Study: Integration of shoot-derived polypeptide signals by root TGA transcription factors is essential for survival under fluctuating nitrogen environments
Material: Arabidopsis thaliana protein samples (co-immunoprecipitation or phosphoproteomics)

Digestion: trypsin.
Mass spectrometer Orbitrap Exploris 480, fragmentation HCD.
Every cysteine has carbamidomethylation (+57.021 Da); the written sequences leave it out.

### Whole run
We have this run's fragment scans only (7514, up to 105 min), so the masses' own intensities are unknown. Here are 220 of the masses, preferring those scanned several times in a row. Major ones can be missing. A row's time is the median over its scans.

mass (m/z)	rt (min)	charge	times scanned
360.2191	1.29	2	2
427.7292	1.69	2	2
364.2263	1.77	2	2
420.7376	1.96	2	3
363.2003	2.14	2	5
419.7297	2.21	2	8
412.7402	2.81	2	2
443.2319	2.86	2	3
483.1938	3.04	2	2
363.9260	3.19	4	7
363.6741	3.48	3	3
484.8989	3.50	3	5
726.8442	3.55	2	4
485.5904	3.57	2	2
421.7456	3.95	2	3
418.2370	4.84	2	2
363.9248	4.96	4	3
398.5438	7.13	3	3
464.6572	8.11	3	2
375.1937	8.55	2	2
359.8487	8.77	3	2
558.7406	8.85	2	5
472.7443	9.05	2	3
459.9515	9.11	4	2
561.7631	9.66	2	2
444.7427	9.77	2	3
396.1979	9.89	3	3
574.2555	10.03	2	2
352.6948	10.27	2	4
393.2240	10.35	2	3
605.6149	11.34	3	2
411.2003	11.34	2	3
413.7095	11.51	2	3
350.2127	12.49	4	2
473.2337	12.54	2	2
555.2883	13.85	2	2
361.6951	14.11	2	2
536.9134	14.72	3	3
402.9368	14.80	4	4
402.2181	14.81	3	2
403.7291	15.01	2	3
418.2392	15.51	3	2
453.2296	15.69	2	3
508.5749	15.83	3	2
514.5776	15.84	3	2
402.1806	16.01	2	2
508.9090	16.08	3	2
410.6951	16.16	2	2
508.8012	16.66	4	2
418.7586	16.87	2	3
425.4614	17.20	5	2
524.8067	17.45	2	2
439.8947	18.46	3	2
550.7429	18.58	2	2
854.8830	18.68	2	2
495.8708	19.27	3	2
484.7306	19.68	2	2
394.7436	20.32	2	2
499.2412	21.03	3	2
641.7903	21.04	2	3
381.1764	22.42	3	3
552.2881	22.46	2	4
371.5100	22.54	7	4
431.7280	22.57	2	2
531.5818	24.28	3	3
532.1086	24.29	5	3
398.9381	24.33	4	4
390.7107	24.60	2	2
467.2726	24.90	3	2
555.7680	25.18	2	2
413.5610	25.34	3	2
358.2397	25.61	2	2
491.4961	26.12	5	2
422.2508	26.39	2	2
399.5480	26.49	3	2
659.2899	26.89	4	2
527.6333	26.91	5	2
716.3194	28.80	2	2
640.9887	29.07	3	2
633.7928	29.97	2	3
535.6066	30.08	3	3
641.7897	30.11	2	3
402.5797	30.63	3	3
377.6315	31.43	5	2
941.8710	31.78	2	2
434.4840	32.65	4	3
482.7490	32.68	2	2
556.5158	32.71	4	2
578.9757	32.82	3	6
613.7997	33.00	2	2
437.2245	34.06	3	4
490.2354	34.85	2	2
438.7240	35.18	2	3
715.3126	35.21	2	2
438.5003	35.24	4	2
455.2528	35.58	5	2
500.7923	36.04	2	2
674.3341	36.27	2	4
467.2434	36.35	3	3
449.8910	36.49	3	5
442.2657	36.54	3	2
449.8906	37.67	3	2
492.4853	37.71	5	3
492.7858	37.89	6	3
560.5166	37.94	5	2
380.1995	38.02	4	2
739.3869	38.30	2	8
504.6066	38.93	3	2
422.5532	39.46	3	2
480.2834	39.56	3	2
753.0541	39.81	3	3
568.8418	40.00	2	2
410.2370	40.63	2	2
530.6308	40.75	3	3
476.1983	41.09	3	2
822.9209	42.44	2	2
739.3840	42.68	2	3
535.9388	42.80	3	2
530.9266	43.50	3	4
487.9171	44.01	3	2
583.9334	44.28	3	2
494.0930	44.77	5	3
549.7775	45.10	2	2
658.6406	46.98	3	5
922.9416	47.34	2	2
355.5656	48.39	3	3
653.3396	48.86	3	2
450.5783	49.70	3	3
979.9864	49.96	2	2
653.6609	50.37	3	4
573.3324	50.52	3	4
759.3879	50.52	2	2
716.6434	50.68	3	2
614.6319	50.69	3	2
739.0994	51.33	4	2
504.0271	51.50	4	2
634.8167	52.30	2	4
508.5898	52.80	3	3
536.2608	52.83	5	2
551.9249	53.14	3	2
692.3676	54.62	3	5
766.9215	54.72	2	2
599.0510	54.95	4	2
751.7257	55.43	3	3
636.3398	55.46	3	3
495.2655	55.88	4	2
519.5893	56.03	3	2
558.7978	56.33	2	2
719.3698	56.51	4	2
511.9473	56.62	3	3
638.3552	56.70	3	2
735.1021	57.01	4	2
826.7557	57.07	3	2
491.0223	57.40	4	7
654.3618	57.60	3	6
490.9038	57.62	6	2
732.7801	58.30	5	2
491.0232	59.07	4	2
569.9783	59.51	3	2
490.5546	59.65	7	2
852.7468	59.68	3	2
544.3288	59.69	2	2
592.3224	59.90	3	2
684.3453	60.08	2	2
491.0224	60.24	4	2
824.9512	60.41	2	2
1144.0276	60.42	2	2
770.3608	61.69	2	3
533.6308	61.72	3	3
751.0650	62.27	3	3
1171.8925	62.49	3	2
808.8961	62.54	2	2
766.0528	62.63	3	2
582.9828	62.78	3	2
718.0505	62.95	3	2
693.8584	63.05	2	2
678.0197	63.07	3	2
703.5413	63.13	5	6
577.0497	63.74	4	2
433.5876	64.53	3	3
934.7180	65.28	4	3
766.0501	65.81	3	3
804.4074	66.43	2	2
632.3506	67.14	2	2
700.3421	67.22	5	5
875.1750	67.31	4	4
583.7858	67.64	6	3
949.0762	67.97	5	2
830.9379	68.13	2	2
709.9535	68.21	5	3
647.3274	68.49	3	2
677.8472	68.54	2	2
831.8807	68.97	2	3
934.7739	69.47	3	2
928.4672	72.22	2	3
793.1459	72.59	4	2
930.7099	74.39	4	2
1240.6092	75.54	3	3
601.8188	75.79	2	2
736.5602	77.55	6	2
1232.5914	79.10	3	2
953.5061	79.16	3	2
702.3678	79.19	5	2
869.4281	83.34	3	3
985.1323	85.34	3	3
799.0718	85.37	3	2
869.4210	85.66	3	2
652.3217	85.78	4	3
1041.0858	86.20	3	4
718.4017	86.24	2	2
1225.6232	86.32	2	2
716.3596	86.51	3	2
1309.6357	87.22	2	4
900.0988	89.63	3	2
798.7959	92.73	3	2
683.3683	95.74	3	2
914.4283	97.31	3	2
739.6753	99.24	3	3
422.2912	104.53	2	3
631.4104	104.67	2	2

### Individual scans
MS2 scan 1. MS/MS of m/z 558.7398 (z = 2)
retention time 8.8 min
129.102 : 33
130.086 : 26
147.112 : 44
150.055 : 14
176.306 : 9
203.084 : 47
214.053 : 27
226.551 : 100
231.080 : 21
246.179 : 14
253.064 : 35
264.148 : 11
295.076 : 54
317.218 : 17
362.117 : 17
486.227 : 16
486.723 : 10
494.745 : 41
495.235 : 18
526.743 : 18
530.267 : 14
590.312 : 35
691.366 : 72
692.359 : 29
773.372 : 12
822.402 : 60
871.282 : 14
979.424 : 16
Potential peptides:
1. M(ox)M(ox)MTSGEAVK	0.99
Protein: ADP,ATP carrier protein 1, mitochondrial (AAC1, P31167) (or a close relative)
Assignments: 129.10 = y1-H2O, 130.09 = y1-NH3, 147.11 = y1, 231.08 = b2-CH4SO, 246.18 = y2, 295.08 = b2, 317.22 = y3, 362.12 = b3-CH4SO, 526.74 = prec-CH4SO++, 590.31 = y6, 691.37 = y7, 822.40 = y8, 871.28 = b8

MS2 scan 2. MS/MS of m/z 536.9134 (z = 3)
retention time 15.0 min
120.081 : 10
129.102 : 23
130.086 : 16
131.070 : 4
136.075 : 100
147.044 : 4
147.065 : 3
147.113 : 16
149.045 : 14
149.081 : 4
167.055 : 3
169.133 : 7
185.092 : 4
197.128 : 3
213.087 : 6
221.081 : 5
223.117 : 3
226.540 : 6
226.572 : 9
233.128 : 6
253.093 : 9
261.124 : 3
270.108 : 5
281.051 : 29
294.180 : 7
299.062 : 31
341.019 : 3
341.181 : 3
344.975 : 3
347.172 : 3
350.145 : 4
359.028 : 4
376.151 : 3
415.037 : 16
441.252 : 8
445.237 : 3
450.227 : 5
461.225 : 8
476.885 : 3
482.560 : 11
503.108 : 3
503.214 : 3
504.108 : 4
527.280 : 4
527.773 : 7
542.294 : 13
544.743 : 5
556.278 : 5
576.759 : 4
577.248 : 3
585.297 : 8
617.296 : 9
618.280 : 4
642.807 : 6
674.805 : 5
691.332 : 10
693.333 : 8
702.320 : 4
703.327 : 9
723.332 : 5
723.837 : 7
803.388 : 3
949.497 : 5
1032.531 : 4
Potential peptides:
1. YPDHM(ox)KQHDFFK	0.99
Protein: Green fluorescent protein (GFP, P42212, Aequorea victoria)
Assignments: 120.08 = immonium F, 129.10 = y1-H2O, 130.09 = y1-NH3, 136.08 = immonium Y, 147.11 = y1, 233.13 = a2, 261.12 = b2, 294.18 = y2, 347.17 = y5++, 350.15 = int PDH, 376.15 = b3, 441.25 = y3, 482.56 = y11+++, 556.28 = y4, 585.30 = y9-CH4SO++, 617.30 = y9++, 642.81 = y10-CH4SO++, 674.81 = y10++, 691.33 = y11-CH4SO++, 693.33 = y5, 723.33 = y11++, 723.84 = y11++ 13C, 803.39 = y6-H2O, 949.50 = y7, 1032.53 = y8-CH4SO

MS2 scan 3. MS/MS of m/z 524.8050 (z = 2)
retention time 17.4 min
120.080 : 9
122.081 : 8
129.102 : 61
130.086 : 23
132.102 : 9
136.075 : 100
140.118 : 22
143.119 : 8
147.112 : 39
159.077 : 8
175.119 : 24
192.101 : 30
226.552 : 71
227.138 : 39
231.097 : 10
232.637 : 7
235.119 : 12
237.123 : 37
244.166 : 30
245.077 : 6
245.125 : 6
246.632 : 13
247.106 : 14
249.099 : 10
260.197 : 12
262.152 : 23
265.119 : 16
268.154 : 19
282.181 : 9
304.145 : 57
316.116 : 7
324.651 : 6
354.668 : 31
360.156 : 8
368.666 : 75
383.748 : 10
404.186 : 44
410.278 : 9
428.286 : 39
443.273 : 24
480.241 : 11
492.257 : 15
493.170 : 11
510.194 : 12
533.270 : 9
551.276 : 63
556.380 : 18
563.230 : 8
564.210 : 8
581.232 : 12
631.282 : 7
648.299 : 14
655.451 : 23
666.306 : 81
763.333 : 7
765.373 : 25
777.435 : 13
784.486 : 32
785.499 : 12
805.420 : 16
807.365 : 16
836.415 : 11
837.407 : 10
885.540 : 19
Potential peptides:
1. YTEVKPALK	0.99
Protein: 5-methyltetrahydropteroyltriglutamate--homocysteine methyltransferase 1 (MS1, O50008) (or a close relative)
Assignments: 129.10 = y1-H2O, 130.09 = y1-NH3, 136.08 = immonium Y, 147.11 = y1, 237.12 = a2, 247.11 = b2-H2O, 260.20 = y2, 265.12 = b2, 282.18 = int PAL, 383.75 = y7-H2O++, 410.28 = y4-H2O, 428.29 = y4, 443.27 = y8++, 556.38 = y5, 655.45 = y6, 784.49 = y7, 885.54 = y8

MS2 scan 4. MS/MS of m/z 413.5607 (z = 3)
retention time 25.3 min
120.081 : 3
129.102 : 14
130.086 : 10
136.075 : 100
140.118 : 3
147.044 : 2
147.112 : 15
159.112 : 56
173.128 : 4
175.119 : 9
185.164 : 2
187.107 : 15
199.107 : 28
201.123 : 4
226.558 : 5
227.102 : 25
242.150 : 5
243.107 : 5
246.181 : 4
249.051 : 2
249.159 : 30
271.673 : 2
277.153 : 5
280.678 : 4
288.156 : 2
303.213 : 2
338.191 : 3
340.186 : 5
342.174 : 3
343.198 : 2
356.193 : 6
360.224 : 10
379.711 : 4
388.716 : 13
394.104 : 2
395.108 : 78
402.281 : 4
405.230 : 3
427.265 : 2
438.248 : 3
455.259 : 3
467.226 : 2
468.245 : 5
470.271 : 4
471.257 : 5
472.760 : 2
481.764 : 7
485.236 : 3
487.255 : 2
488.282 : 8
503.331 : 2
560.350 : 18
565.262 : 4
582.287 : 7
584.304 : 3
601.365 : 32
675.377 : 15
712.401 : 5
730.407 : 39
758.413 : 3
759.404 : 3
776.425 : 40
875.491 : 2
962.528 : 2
Potential peptides:
1. YLSVTDGTVKR	0.99
Protein: MATH domain-containing protein (C24_LOCUS23253, A0A5S9Y8H6)
Assignments: 136.08 = immonium Y, 175.12 = y1, 249.16 = a2, 271.67 = y5-H2O++, 277.15 = b2, 280.68 = y5++, 288.16 = int SVT, 303.21 = y2, 338.19 = y6++, 379.71 = y7-H2O++, 388.72 = y7++, 402.28 = y3, 438.25 = y8++, 472.76 = y9-H2O++, 481.76 = y9++, 503.33 = y4, 560.35 = y5, 675.38 = y6, 758.41 = y7-H2O, 759.40 = y7-NH3, 776.43 = y7, 875.49 = y8, 962.53 = y9

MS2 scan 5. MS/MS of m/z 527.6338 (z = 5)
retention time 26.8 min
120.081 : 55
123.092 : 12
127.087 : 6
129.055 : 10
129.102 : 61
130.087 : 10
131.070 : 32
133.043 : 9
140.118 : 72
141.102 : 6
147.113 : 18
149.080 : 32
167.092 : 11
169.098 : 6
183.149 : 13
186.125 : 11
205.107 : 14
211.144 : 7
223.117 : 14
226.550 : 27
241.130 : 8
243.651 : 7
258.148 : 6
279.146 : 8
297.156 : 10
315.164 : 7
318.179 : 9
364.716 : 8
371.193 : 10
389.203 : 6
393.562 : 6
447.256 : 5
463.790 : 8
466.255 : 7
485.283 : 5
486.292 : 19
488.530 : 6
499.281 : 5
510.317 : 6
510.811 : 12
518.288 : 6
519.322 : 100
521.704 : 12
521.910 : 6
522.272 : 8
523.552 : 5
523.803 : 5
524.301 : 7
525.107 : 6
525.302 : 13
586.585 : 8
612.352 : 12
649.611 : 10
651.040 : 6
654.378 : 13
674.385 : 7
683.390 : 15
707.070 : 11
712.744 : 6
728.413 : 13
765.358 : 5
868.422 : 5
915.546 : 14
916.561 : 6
Potential peptides:
1. FKGPCVSTHNCANVCHNEGFGGGK	0.60
2. something else	0.40
Protein: Defensin-like protein 1 (PDF2.3, Q9ZUL7), if the peptide is right
Assignments: 120.08 = immonium F, 129.10 = y1-H2O, 130.09 = y1-NH3, 133.04 = immonium C(cam), 147.11 = y1, 186.13 = y2-H2O, 318.18 = y4, 522.27 = y6, 586.59 = y16+++, 765.36 = y8

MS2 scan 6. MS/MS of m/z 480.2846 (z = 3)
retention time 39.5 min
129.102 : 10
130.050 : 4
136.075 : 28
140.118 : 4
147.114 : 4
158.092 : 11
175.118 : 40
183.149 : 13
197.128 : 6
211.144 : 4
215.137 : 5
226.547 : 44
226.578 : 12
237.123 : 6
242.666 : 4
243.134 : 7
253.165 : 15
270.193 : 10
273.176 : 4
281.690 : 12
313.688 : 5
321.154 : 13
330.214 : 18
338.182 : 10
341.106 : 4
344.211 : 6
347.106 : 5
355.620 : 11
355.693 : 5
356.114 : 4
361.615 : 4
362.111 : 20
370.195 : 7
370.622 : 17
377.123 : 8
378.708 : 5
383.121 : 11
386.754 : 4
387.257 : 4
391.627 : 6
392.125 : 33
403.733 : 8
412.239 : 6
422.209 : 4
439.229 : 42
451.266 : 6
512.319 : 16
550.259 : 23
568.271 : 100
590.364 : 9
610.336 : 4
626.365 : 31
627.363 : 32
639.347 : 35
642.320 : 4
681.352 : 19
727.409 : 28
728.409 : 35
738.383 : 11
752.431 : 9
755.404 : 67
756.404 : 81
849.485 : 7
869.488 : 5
Potential peptides:
1. KKGYIPLSTYLR	0.98
Protein: Large ribosomal subunit protein eL21z/eL21y (RPL21A, Q43291) (or a close relative)
Assignments: 129.10 = b2++, 136.08 = immonium Y, 158.09 = y1-NH3, 175.12 = y1, 270.19 = y2-H2O, 344.21 = b6++, 451.27 = y3, 590.36 = b5, 639.35 = y5, 752.43 = y6, 849.49 = y7

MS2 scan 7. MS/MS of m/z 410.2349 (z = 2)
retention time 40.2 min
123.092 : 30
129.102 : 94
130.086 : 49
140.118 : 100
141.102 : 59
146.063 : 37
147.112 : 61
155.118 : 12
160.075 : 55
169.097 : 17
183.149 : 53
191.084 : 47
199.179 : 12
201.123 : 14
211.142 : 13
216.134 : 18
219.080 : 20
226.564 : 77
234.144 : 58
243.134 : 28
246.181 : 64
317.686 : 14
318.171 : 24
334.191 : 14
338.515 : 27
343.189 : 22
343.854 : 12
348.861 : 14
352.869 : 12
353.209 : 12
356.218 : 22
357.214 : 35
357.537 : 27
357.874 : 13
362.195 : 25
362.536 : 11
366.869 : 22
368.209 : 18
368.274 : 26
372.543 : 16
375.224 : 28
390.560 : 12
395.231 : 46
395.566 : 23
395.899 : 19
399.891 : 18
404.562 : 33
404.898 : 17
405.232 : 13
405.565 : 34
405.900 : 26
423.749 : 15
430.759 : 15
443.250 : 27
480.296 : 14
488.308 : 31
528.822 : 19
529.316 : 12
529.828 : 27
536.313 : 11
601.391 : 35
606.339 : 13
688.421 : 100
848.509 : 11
Potential peptides:
1. MSLIEVK	0.99
Protein: Peroxidase 69 (PER69, Q96511) (or a close relative)
Assignments: 129.10 = y1-H2O, 130.09 = y1-NH3, 147.11 = y1, 191.08 = a2, 219.08 = b2, 246.18 = y2, 356.22 = int LIE, 357.21 = y3-H2O, 375.22 = y3, 443.25 = int SLIE, 488.31 = y4, 601.39 = y5, 688.42 = y6

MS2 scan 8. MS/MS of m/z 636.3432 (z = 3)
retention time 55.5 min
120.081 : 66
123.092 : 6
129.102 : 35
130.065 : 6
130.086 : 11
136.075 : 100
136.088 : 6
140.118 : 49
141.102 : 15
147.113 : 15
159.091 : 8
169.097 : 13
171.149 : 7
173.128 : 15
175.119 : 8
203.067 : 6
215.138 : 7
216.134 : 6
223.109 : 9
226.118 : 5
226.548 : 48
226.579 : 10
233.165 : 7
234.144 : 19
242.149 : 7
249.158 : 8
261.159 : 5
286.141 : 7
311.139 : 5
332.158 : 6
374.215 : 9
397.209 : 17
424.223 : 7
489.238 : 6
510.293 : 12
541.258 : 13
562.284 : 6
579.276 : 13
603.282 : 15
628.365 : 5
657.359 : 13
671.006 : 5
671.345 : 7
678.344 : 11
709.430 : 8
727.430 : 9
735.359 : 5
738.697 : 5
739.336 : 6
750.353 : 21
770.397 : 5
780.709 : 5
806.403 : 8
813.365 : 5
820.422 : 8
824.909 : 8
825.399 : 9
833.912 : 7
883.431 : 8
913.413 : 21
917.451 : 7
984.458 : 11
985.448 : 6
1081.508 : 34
Potential peptides:
1. IKDAVVTVPAYFNDAQR	0.90
Protein: Heat shock 70 kDa protein BIP1 (BIP1, Q9LKR3) (or a close relative)
Assignments: 120.08 = immonium F, 136.08 = immonium Y, 141.10 = int PA-CO, 169.10 = int PA, 175.12 = y1, 286.14 = int DAV, 311.14 = int YF, 332.16 = int PAY, 374.22 = y3, 489.24 = y4, 510.29 = b5-NH3, 541.26 = y9++, 603.28 = y5, 709.43 = b7-H2O, 727.43 = b7, 750.35 = y6, 824.91 = y15-NH3++, 913.41 = y7, 984.46 = y8, 1081.51 = y9

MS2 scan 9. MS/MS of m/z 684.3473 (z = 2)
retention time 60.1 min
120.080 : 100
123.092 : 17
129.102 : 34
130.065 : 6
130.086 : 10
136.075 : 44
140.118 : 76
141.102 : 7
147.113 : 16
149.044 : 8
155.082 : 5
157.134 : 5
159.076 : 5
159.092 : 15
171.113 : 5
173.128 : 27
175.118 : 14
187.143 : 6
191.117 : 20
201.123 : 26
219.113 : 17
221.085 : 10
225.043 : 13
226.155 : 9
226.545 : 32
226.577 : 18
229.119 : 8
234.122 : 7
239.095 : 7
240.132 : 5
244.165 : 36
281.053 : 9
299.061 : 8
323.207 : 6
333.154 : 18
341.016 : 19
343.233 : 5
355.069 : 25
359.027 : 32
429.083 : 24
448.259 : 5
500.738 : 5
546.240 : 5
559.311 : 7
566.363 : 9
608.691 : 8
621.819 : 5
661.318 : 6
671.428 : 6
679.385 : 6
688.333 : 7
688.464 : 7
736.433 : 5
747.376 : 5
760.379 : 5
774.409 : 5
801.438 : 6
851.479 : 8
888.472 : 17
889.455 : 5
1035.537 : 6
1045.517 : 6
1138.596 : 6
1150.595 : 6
Potential peptides:
1. FANFSIESEVPK	0.99
Protein: Glutathione S-transferase U19 (GSTU19, Q9ZRW8)
Assignments: 120.08 = immonium F, 129.10 = y1-H2O, 130.09 = y1-NH3, 147.11 = y1, 191.12 = a2, 219.11 = b2, 226.16 = y2-H2O, 244.17 = y2, 333.15 = b3, 343.23 = y3, 559.31 = y5, 801.44 = y7, 888.47 = y8, 1035.54 = y9

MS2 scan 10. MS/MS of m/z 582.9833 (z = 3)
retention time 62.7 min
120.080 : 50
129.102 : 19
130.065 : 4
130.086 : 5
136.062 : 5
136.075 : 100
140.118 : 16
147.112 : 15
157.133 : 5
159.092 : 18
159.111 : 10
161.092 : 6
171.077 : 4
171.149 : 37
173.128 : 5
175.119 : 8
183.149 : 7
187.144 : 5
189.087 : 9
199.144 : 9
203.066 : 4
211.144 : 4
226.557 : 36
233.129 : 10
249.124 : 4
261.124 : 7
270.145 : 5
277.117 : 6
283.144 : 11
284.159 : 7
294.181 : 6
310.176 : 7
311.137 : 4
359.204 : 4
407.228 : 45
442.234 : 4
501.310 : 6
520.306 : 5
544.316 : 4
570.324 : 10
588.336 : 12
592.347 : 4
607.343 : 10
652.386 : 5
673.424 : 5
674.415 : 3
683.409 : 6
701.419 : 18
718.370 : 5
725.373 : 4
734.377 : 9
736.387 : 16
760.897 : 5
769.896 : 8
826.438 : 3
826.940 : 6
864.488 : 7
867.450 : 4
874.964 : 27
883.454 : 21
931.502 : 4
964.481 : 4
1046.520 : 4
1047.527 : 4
Potential peptides:
1. KISATSIYFESLPYK	0.99
Protein: Serine hydroxymethyltransferase 4 (SHM4, O23254)
Assignments: 120.08 = immonium F, 129.10 = y1-H2O, 130.09 = y1-NH3, 136.08 = immonium Y, 147.11 = y1, 161.09 = int TS-CO, 171.08 = int TS-H2O, 183.15 = int LP-CO, 189.09 = int TS, 211.14 = int LP, 233.13 = int PY-CO, 249.12 = int FE-CO, 261.12 = int PY, 277.12 = int FE, 283.14 = int YF-CO, 310.18 = y2, 311.14 = int YF, 407.23 = y3, 442.23 = y7++, 501.31 = b5, 520.31 = y4, 570.32 = b6-H2O, 588.34 = b6, 607.34 = y5, 673.42 = a7, 683.41 = b7-H2O, 701.42 = b7, 718.37 = y6-H2O, 736.39 = y6, 864.49 = b8, 883.45 = y7, 1046.52 = y8, 1047.53 = y8 13C

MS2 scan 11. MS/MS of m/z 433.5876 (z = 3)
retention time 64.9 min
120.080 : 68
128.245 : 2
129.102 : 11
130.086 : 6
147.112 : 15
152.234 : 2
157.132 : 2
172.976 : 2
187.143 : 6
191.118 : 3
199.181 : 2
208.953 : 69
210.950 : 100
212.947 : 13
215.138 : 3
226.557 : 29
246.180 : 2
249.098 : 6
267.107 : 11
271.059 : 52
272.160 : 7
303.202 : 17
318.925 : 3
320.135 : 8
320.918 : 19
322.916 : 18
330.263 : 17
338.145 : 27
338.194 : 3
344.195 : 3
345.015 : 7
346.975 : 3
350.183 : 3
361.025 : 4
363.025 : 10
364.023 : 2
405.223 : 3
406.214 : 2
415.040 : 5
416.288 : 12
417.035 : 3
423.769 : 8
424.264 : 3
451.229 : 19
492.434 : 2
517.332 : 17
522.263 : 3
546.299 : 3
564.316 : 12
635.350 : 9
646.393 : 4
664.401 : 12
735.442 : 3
Potential peptides:
1. EHALLAFTLGVK	0.99
Protein: Elongation factor 1-alpha 1 (A1, P0DH99)
Assignments: 120.08 = immonium F, 129.10 = y1-H2O, 130.09 = y1-NH3, 147.11 = y1, 246.18 = y2, 249.10 = b2-H2O, 267.11 = b2, 272.16 = int TLG, 303.20 = y3, 320.14 = b3-H2O, 338.15 = b3, 416.29 = y4, 451.23 = b4, 517.33 = y5, 546.30 = b5-H2O, 564.32 = b5, 635.35 = b6, 646.39 = y6-H2O, 664.40 = y6, 735.44 = y7

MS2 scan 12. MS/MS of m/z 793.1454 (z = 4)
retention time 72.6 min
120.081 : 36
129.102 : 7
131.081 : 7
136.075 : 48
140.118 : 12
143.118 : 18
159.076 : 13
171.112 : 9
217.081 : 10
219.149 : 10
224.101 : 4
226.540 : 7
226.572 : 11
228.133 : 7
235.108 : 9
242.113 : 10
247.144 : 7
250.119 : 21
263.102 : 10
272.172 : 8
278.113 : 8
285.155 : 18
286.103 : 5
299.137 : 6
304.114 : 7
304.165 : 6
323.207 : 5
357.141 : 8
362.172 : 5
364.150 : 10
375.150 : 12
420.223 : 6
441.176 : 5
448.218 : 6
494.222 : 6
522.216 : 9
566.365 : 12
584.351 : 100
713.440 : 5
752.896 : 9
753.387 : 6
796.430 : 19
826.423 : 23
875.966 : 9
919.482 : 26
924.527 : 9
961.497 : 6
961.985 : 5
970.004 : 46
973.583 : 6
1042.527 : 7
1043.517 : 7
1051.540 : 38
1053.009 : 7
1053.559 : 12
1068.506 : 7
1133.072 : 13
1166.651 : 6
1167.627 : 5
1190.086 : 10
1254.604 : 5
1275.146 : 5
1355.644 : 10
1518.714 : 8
Potential peptides:
1. ASTDFVGLNYYTSVFSNHLEKPDPSKPR	0.99
Protein: Beta-glucosidase 23 (BGLU23, Q9SR37)
Assignments: 120.08 = immonium F, 131.08 = a2, 136.08 = immonium Y, 143.12 = int GL-CO, 159.08 = b2, 171.11 = int GL, 217.08 = int TD, 219.15 = int FV-CO, 228.13 = int LN, 235.11 = int FS, 242.11 = b3-H2O, 247.14 = int FV, 250.12 = int NY-CO, 263.10 = int DF, 272.17 = y2, 278.11 = int NY, 285.16 = int GLN, 286.10 = int STD-H2O, 304.11 = int STD, 304.17 = int FVG, 357.14 = b4-H2O, 362.17 = int DFV, 364.15 = int TDF, 375.15 = b4, 441.18 = int NYY, 448.22 = int GLNY, 494.22 = a5, 522.22 = b5, 584.35 = y5, 752.90 = y13++, 796.43 = y7, 826.42 = y14++, 875.97 = y15++, 919.48 = y16++, 924.53 = y8, 961.50 = y17-NH3++, 970.00 = y17++, 1042.53 = y18-H2O++, 1051.54 = y18++, 1053.56 = y9, 1068.51 = b10, 1133.07 = y19++, 1166.65 = y10, 1190.09 = y20++, 1275.15 = y22++, 1518.71 = b14

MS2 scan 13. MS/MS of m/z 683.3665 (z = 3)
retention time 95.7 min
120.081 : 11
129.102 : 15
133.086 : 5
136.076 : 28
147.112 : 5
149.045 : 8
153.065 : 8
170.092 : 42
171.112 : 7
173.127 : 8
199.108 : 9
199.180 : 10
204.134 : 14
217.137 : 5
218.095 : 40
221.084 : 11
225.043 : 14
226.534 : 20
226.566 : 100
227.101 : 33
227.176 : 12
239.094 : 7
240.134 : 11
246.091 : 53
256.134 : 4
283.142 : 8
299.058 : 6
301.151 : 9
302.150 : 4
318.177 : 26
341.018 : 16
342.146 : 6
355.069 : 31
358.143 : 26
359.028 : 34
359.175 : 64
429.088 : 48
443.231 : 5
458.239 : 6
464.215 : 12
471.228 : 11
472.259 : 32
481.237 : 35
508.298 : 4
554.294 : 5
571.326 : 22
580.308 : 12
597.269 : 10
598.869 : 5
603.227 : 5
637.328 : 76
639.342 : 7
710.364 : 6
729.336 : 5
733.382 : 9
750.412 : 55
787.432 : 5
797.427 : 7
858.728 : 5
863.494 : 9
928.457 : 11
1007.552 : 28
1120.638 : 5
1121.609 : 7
Potential peptides:
1. NMIIVPEMIGSIIGVYNGK	0.99
Protein: Small ribosomal subunit protein uS19u (RPS15A, Q08112) (or a close relative)
Assignments: 129.10 = y1-H2O, 136.08 = immonium Y, 147.11 = y1, 171.11 = int IG, 199.11 = int PE-CO, 199.18 = int II-CO, 204.13 = y2, 218.10 = a2, 227.10 = int PE, 227.18 = int II, 246.09 = b2, 301.15 = y3-NH3, 302.15 = int MIG, 318.18 = y3, 342.15 = b3-NH3, 358.14 = int PEM, 359.18 = b3, 464.22 = y4-NH3, 471.23 = int PEMI, 472.26 = b4, 481.24 = y4, 554.29 = b5-NH3, 571.33 = b5, 580.31 = y5, 637.33 = y6, 733.38 = y7-NH3, 750.41 = y7, 797.43 = b7, 863.49 = y8, 928.46 = b8, 1007.55 = y10, 1120.64 = y11

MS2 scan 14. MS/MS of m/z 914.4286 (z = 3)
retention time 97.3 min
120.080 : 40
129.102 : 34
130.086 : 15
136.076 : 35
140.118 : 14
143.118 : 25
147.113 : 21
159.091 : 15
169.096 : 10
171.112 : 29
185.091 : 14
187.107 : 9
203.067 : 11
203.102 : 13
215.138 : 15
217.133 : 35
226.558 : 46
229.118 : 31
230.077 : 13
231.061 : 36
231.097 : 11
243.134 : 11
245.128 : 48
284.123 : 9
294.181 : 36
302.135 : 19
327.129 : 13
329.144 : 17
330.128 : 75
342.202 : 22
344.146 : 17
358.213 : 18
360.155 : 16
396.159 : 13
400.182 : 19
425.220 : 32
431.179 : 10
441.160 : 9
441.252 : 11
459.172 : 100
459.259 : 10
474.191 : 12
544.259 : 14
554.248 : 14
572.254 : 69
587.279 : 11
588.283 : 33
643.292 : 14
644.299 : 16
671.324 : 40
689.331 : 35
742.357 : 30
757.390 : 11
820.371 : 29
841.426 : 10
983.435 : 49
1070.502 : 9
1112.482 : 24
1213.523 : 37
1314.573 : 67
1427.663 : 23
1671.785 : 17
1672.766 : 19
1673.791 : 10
Potential peptides:
1. DDVELVAVNDPFITTEYMTYMFK	0.99
Protein: Glyceraldehyde-3-phosphate dehydrogenase GAPC2, cytosolic (GAPC2, Q9FX54) (or a close relative)
Assignments: 120.08 = immonium F, 129.10 = y1-H2O, 130.09 = y1-NH3, 136.08 = immonium Y, 143.12 = int VA-CO, 147.11 = y1, 171.11 = int VA, 185.09 = int TT-H2O, 203.07 = a2, 203.10 = int TT, 215.14 = int IT, 217.13 = int PF-CO, 229.12 = int VE, 230.08 = int ND, 231.06 = b2, 231.10 = int TE, 243.13 = int EL, 245.13 = int PF, 294.18 = y2, 302.14 = a3, 327.13 = int NDP, 329.14 = int VND, 330.13 = b3, 342.20 = int VEL, 344.15 = int DVE, 358.21 = int PFI, 360.16 = int DPF, 396.16 = int YMT, 400.18 = int AVND, 425.22 = y3, 431.18 = a4, 441.16 = b4-H2O, 459.17 = b4, 459.26 = int PFIT, 544.26 = a5, 554.25 = b5-H2O, 572.25 = b5, 588.28 = y4, 671.32 = b6, 689.33 = y5, 742.36 = b7, 820.37 = y6, 841.43 = b8, 983.44 = y7, 1070.50 = b10, 1112.48 = y8, 1213.52 = y9, 1314.57 = y10, 1427.66 = y11, 1671.79 = y13

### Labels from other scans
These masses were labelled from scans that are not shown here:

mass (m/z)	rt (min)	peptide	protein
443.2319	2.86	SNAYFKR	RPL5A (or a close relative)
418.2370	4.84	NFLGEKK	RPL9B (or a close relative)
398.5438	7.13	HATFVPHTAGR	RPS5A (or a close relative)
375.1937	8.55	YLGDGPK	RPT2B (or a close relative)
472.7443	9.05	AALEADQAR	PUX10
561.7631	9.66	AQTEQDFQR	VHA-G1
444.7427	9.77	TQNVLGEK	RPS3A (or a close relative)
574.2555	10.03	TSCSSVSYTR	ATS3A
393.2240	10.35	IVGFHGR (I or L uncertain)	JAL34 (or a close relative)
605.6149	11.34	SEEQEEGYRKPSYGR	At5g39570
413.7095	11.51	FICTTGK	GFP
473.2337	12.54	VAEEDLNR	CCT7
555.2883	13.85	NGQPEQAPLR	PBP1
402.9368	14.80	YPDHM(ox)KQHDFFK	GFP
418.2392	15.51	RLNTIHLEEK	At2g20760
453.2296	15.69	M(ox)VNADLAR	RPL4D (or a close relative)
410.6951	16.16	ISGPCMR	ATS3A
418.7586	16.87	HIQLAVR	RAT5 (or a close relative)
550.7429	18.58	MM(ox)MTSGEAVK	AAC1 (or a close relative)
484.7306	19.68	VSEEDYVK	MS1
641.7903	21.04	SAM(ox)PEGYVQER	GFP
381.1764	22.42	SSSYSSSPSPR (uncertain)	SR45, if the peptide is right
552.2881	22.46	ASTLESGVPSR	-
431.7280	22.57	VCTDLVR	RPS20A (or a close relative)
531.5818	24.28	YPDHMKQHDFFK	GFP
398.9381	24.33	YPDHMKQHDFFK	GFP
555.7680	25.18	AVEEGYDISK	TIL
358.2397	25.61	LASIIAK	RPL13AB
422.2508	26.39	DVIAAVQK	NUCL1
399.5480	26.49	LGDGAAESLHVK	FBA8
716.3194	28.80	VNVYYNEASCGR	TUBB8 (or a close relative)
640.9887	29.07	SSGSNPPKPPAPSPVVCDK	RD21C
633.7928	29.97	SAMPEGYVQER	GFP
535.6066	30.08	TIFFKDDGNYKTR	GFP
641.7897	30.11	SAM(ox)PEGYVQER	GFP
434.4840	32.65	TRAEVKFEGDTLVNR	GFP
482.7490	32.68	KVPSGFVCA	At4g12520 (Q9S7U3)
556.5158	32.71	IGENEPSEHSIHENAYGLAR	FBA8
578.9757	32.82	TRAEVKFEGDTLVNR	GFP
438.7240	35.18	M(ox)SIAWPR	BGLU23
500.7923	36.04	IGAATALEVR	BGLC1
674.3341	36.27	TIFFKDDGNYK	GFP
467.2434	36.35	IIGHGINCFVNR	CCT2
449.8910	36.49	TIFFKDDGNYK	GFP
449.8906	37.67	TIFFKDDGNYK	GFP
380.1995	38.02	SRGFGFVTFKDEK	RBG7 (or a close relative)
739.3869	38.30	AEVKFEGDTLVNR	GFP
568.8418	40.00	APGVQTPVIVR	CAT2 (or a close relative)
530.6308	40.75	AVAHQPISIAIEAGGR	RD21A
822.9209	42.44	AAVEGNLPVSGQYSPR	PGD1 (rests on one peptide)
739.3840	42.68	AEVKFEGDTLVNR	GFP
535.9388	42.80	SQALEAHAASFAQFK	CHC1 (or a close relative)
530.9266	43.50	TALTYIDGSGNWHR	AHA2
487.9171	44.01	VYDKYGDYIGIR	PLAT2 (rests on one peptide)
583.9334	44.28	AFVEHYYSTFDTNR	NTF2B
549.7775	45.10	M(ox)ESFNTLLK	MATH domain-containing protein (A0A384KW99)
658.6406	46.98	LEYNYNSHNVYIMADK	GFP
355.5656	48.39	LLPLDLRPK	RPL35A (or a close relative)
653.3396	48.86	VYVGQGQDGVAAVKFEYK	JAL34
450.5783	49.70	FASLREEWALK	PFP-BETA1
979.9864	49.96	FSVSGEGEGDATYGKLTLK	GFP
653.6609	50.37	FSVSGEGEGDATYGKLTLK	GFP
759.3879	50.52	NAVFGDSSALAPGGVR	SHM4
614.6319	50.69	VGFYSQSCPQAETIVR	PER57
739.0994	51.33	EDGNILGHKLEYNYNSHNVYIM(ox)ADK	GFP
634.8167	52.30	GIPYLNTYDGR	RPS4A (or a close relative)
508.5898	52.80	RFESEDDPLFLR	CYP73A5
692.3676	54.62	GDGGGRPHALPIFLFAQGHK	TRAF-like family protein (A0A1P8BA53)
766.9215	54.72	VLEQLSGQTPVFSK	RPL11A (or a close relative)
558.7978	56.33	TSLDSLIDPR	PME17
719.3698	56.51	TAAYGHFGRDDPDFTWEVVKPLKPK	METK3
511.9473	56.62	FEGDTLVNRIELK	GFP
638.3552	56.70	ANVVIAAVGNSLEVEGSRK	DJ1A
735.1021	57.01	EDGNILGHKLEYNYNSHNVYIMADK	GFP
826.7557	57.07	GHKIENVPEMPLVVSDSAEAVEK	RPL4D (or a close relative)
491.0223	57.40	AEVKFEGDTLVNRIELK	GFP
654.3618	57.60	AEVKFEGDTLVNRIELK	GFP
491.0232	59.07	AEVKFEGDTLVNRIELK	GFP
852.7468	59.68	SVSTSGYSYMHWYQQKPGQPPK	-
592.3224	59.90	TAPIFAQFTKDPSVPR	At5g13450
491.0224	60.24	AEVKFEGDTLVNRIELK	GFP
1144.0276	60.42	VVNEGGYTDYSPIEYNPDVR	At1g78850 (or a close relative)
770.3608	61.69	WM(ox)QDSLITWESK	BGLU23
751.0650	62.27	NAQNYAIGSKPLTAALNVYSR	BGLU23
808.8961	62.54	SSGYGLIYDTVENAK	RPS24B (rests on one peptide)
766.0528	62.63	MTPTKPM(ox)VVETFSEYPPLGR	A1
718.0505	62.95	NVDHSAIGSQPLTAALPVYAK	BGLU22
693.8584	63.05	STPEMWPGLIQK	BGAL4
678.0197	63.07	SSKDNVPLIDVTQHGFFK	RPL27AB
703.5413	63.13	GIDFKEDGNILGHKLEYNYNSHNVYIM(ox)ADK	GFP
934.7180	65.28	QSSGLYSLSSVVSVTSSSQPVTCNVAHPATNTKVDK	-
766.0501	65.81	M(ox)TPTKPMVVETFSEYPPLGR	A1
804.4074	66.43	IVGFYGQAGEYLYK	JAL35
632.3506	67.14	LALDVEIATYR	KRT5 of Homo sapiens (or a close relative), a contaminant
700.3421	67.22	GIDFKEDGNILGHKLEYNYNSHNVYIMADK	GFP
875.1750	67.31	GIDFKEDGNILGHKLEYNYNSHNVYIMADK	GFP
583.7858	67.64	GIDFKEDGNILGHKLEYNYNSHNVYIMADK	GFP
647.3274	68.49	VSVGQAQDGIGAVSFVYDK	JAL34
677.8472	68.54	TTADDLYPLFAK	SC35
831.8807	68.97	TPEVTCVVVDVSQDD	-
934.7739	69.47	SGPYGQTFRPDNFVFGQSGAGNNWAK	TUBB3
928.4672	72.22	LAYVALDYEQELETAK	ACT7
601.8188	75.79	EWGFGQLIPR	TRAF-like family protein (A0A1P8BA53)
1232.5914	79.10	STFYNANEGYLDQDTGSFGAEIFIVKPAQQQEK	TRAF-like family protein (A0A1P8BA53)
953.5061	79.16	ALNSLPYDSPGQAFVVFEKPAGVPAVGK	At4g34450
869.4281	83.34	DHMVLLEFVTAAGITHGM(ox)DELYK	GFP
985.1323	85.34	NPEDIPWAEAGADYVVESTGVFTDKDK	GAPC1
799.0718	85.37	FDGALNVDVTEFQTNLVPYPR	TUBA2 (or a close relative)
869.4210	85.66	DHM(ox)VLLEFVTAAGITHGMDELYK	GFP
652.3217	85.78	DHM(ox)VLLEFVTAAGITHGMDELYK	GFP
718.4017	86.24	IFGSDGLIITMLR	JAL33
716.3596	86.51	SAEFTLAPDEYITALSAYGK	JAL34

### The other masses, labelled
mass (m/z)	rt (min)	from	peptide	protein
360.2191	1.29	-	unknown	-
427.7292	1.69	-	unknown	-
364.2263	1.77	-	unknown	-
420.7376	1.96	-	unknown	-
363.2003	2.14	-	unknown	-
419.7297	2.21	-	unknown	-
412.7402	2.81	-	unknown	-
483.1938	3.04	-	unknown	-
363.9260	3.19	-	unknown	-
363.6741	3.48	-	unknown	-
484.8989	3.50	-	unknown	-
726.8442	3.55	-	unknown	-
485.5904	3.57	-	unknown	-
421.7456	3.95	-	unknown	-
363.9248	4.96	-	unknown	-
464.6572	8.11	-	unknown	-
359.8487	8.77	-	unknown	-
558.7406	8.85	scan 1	M(ox)M(ox)MTSGEAVK	AAC1 (or a close relative)
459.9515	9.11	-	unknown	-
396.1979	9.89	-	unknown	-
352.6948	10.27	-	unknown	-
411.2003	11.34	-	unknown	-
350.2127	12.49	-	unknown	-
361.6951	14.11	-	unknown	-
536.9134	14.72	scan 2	YPDHM(ox)KQHDFFK	GFP
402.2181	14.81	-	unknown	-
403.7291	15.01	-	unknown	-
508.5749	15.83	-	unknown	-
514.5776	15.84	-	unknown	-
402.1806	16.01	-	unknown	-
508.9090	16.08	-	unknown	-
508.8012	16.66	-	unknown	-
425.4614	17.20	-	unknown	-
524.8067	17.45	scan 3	YTEVKPALK	MS1 (or a close relative)
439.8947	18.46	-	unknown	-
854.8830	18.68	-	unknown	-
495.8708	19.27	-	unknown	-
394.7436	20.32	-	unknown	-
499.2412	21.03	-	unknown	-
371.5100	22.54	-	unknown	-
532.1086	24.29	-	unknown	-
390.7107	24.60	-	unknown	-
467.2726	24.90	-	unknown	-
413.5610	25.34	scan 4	YLSVTDGTVKR	MATH domain-containing protein (A0A5S9Y8H6)
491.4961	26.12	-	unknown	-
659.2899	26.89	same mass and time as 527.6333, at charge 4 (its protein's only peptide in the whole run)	FKGPCVSTHNCANVCHNEGFGGGK (uncertain)	PDF2.3, if the peptide is right (rests on one peptide)
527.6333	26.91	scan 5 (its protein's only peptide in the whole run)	FKGPCVSTHNCANVCHNEGFGGGK (uncertain)	PDF2.3, if the peptide is right (rests on one peptide)
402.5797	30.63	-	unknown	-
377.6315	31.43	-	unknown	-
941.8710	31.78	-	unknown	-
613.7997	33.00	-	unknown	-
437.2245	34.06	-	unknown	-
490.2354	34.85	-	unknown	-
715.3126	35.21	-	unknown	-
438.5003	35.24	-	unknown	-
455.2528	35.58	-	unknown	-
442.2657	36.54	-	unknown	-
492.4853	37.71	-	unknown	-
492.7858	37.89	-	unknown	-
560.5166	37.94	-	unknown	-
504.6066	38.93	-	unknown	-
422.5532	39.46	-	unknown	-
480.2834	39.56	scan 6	KKGYIPLSTYLR	RPL21A (or a close relative)
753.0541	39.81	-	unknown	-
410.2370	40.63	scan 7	MSLIEVK	PER69 (or a close relative)
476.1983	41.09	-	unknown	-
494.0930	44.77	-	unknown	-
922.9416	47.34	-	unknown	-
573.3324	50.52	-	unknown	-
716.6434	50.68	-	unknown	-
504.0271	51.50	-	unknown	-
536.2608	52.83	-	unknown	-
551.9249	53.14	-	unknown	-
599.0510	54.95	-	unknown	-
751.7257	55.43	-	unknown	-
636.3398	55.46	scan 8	IKDAVVTVPAYFNDAQR	BIP1 (or a close relative)
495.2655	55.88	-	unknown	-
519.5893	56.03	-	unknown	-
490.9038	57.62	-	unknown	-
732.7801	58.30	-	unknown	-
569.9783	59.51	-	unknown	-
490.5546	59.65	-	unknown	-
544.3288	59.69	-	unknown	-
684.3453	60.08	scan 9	FANFSIESEVPK	GSTU19
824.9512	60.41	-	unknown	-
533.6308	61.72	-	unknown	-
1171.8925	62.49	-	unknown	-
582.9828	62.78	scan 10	KISATSIYFESLPYK	SHM4
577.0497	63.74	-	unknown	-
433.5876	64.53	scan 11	EHALLAFTLGVK	A1
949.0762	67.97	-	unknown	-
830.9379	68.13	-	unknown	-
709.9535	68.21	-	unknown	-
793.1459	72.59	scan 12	ASTDFVGLNYYTSVFSNHLEKPDPSKPR	BGLU23
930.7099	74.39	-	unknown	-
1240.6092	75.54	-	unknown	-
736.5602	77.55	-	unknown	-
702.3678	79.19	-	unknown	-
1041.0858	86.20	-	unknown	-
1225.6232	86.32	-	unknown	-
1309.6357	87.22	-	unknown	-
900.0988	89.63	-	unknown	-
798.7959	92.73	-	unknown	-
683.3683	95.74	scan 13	NMIIVPEMIGSIIGVYNGK	RPS15A (or a close relative)
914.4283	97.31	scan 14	DDVELVAVNDPFITTEYMTYMFK	GAPC2 (or a close relative)
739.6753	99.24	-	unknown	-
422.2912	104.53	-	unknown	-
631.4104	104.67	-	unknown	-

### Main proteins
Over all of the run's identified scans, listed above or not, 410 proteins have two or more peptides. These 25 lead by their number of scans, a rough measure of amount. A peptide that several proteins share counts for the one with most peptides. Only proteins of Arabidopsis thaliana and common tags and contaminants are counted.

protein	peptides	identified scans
Green fluorescent protein (GFP, P42212, Aequorea victoria)	25	382
Beta-glucosidase 23 (BGLU23, Q9SR37)	34	66
Glyceraldehyde-3-phosphate dehydrogenase GAPC2, cytosolic (GAPC2, Q9FX54)	31	54
Fumarate hydratase 1, mitochondrial (FUM1, P93033)	24	37
Serine hydroxymethyltransferase 4 (SHM4, O23254)	24	37
ADP,ATP carrier protein 1, mitochondrial (AAC1, P31167)	22	36
Heat shock 70 kDa protein 1 (HSP70-1, P22953)	23	35
Elongation factor 1-alpha 1 (A1, P0DH99)	19	33
Tubulin beta-3 chain (TUBB3, Q9ASR0)	23	32
Jacalin-related lectin 34 (JAL34, O04310)	21	32
Adenosylhomocysteinase 1 (SAHH1, O23255)	26	31
S-adenosylmethionine synthase 3 (METK3, Q9SJL8)	20	30
Actin-7 (ACT7, P53492)	19	30
TRAF-like family protein (At5g26280, A0A1P8BA53)	16	28
5-methyltetrahydropteroyltriglutamate--homocysteine methyltransferase 1 (MS1, O50008)	19	25
Fructose-bisphosphate aldolase 8, cytosolic (FBA8, Q9LF98)	17	25
ATPase 2, plasma membrane-type (AHA2, P19456)	19	23
Chaperonin CPN60, mitochondrial (CPN60, P29197)	19	23
Clathrin heavy chain 1 (CHC1, Q0WNJ6)	19	22
Elongation factor 2 (LOS1, Q9ASR1)	18	22
Histone H4 (At1g07660, P59259)	12	20
Ubiquitin-ribosomal protein eS31y fusion protein (RPS27AB, P59232) (or a close relative)	7	20
Tubulin alpha-2 chain (TUBA2, B9DGT7)	16	19
ATP synthase subunit alpha, mitochondrial (ATPA, P92549)	15	19
PYK10-binding protein 1 (PBP1, O04314)	12	19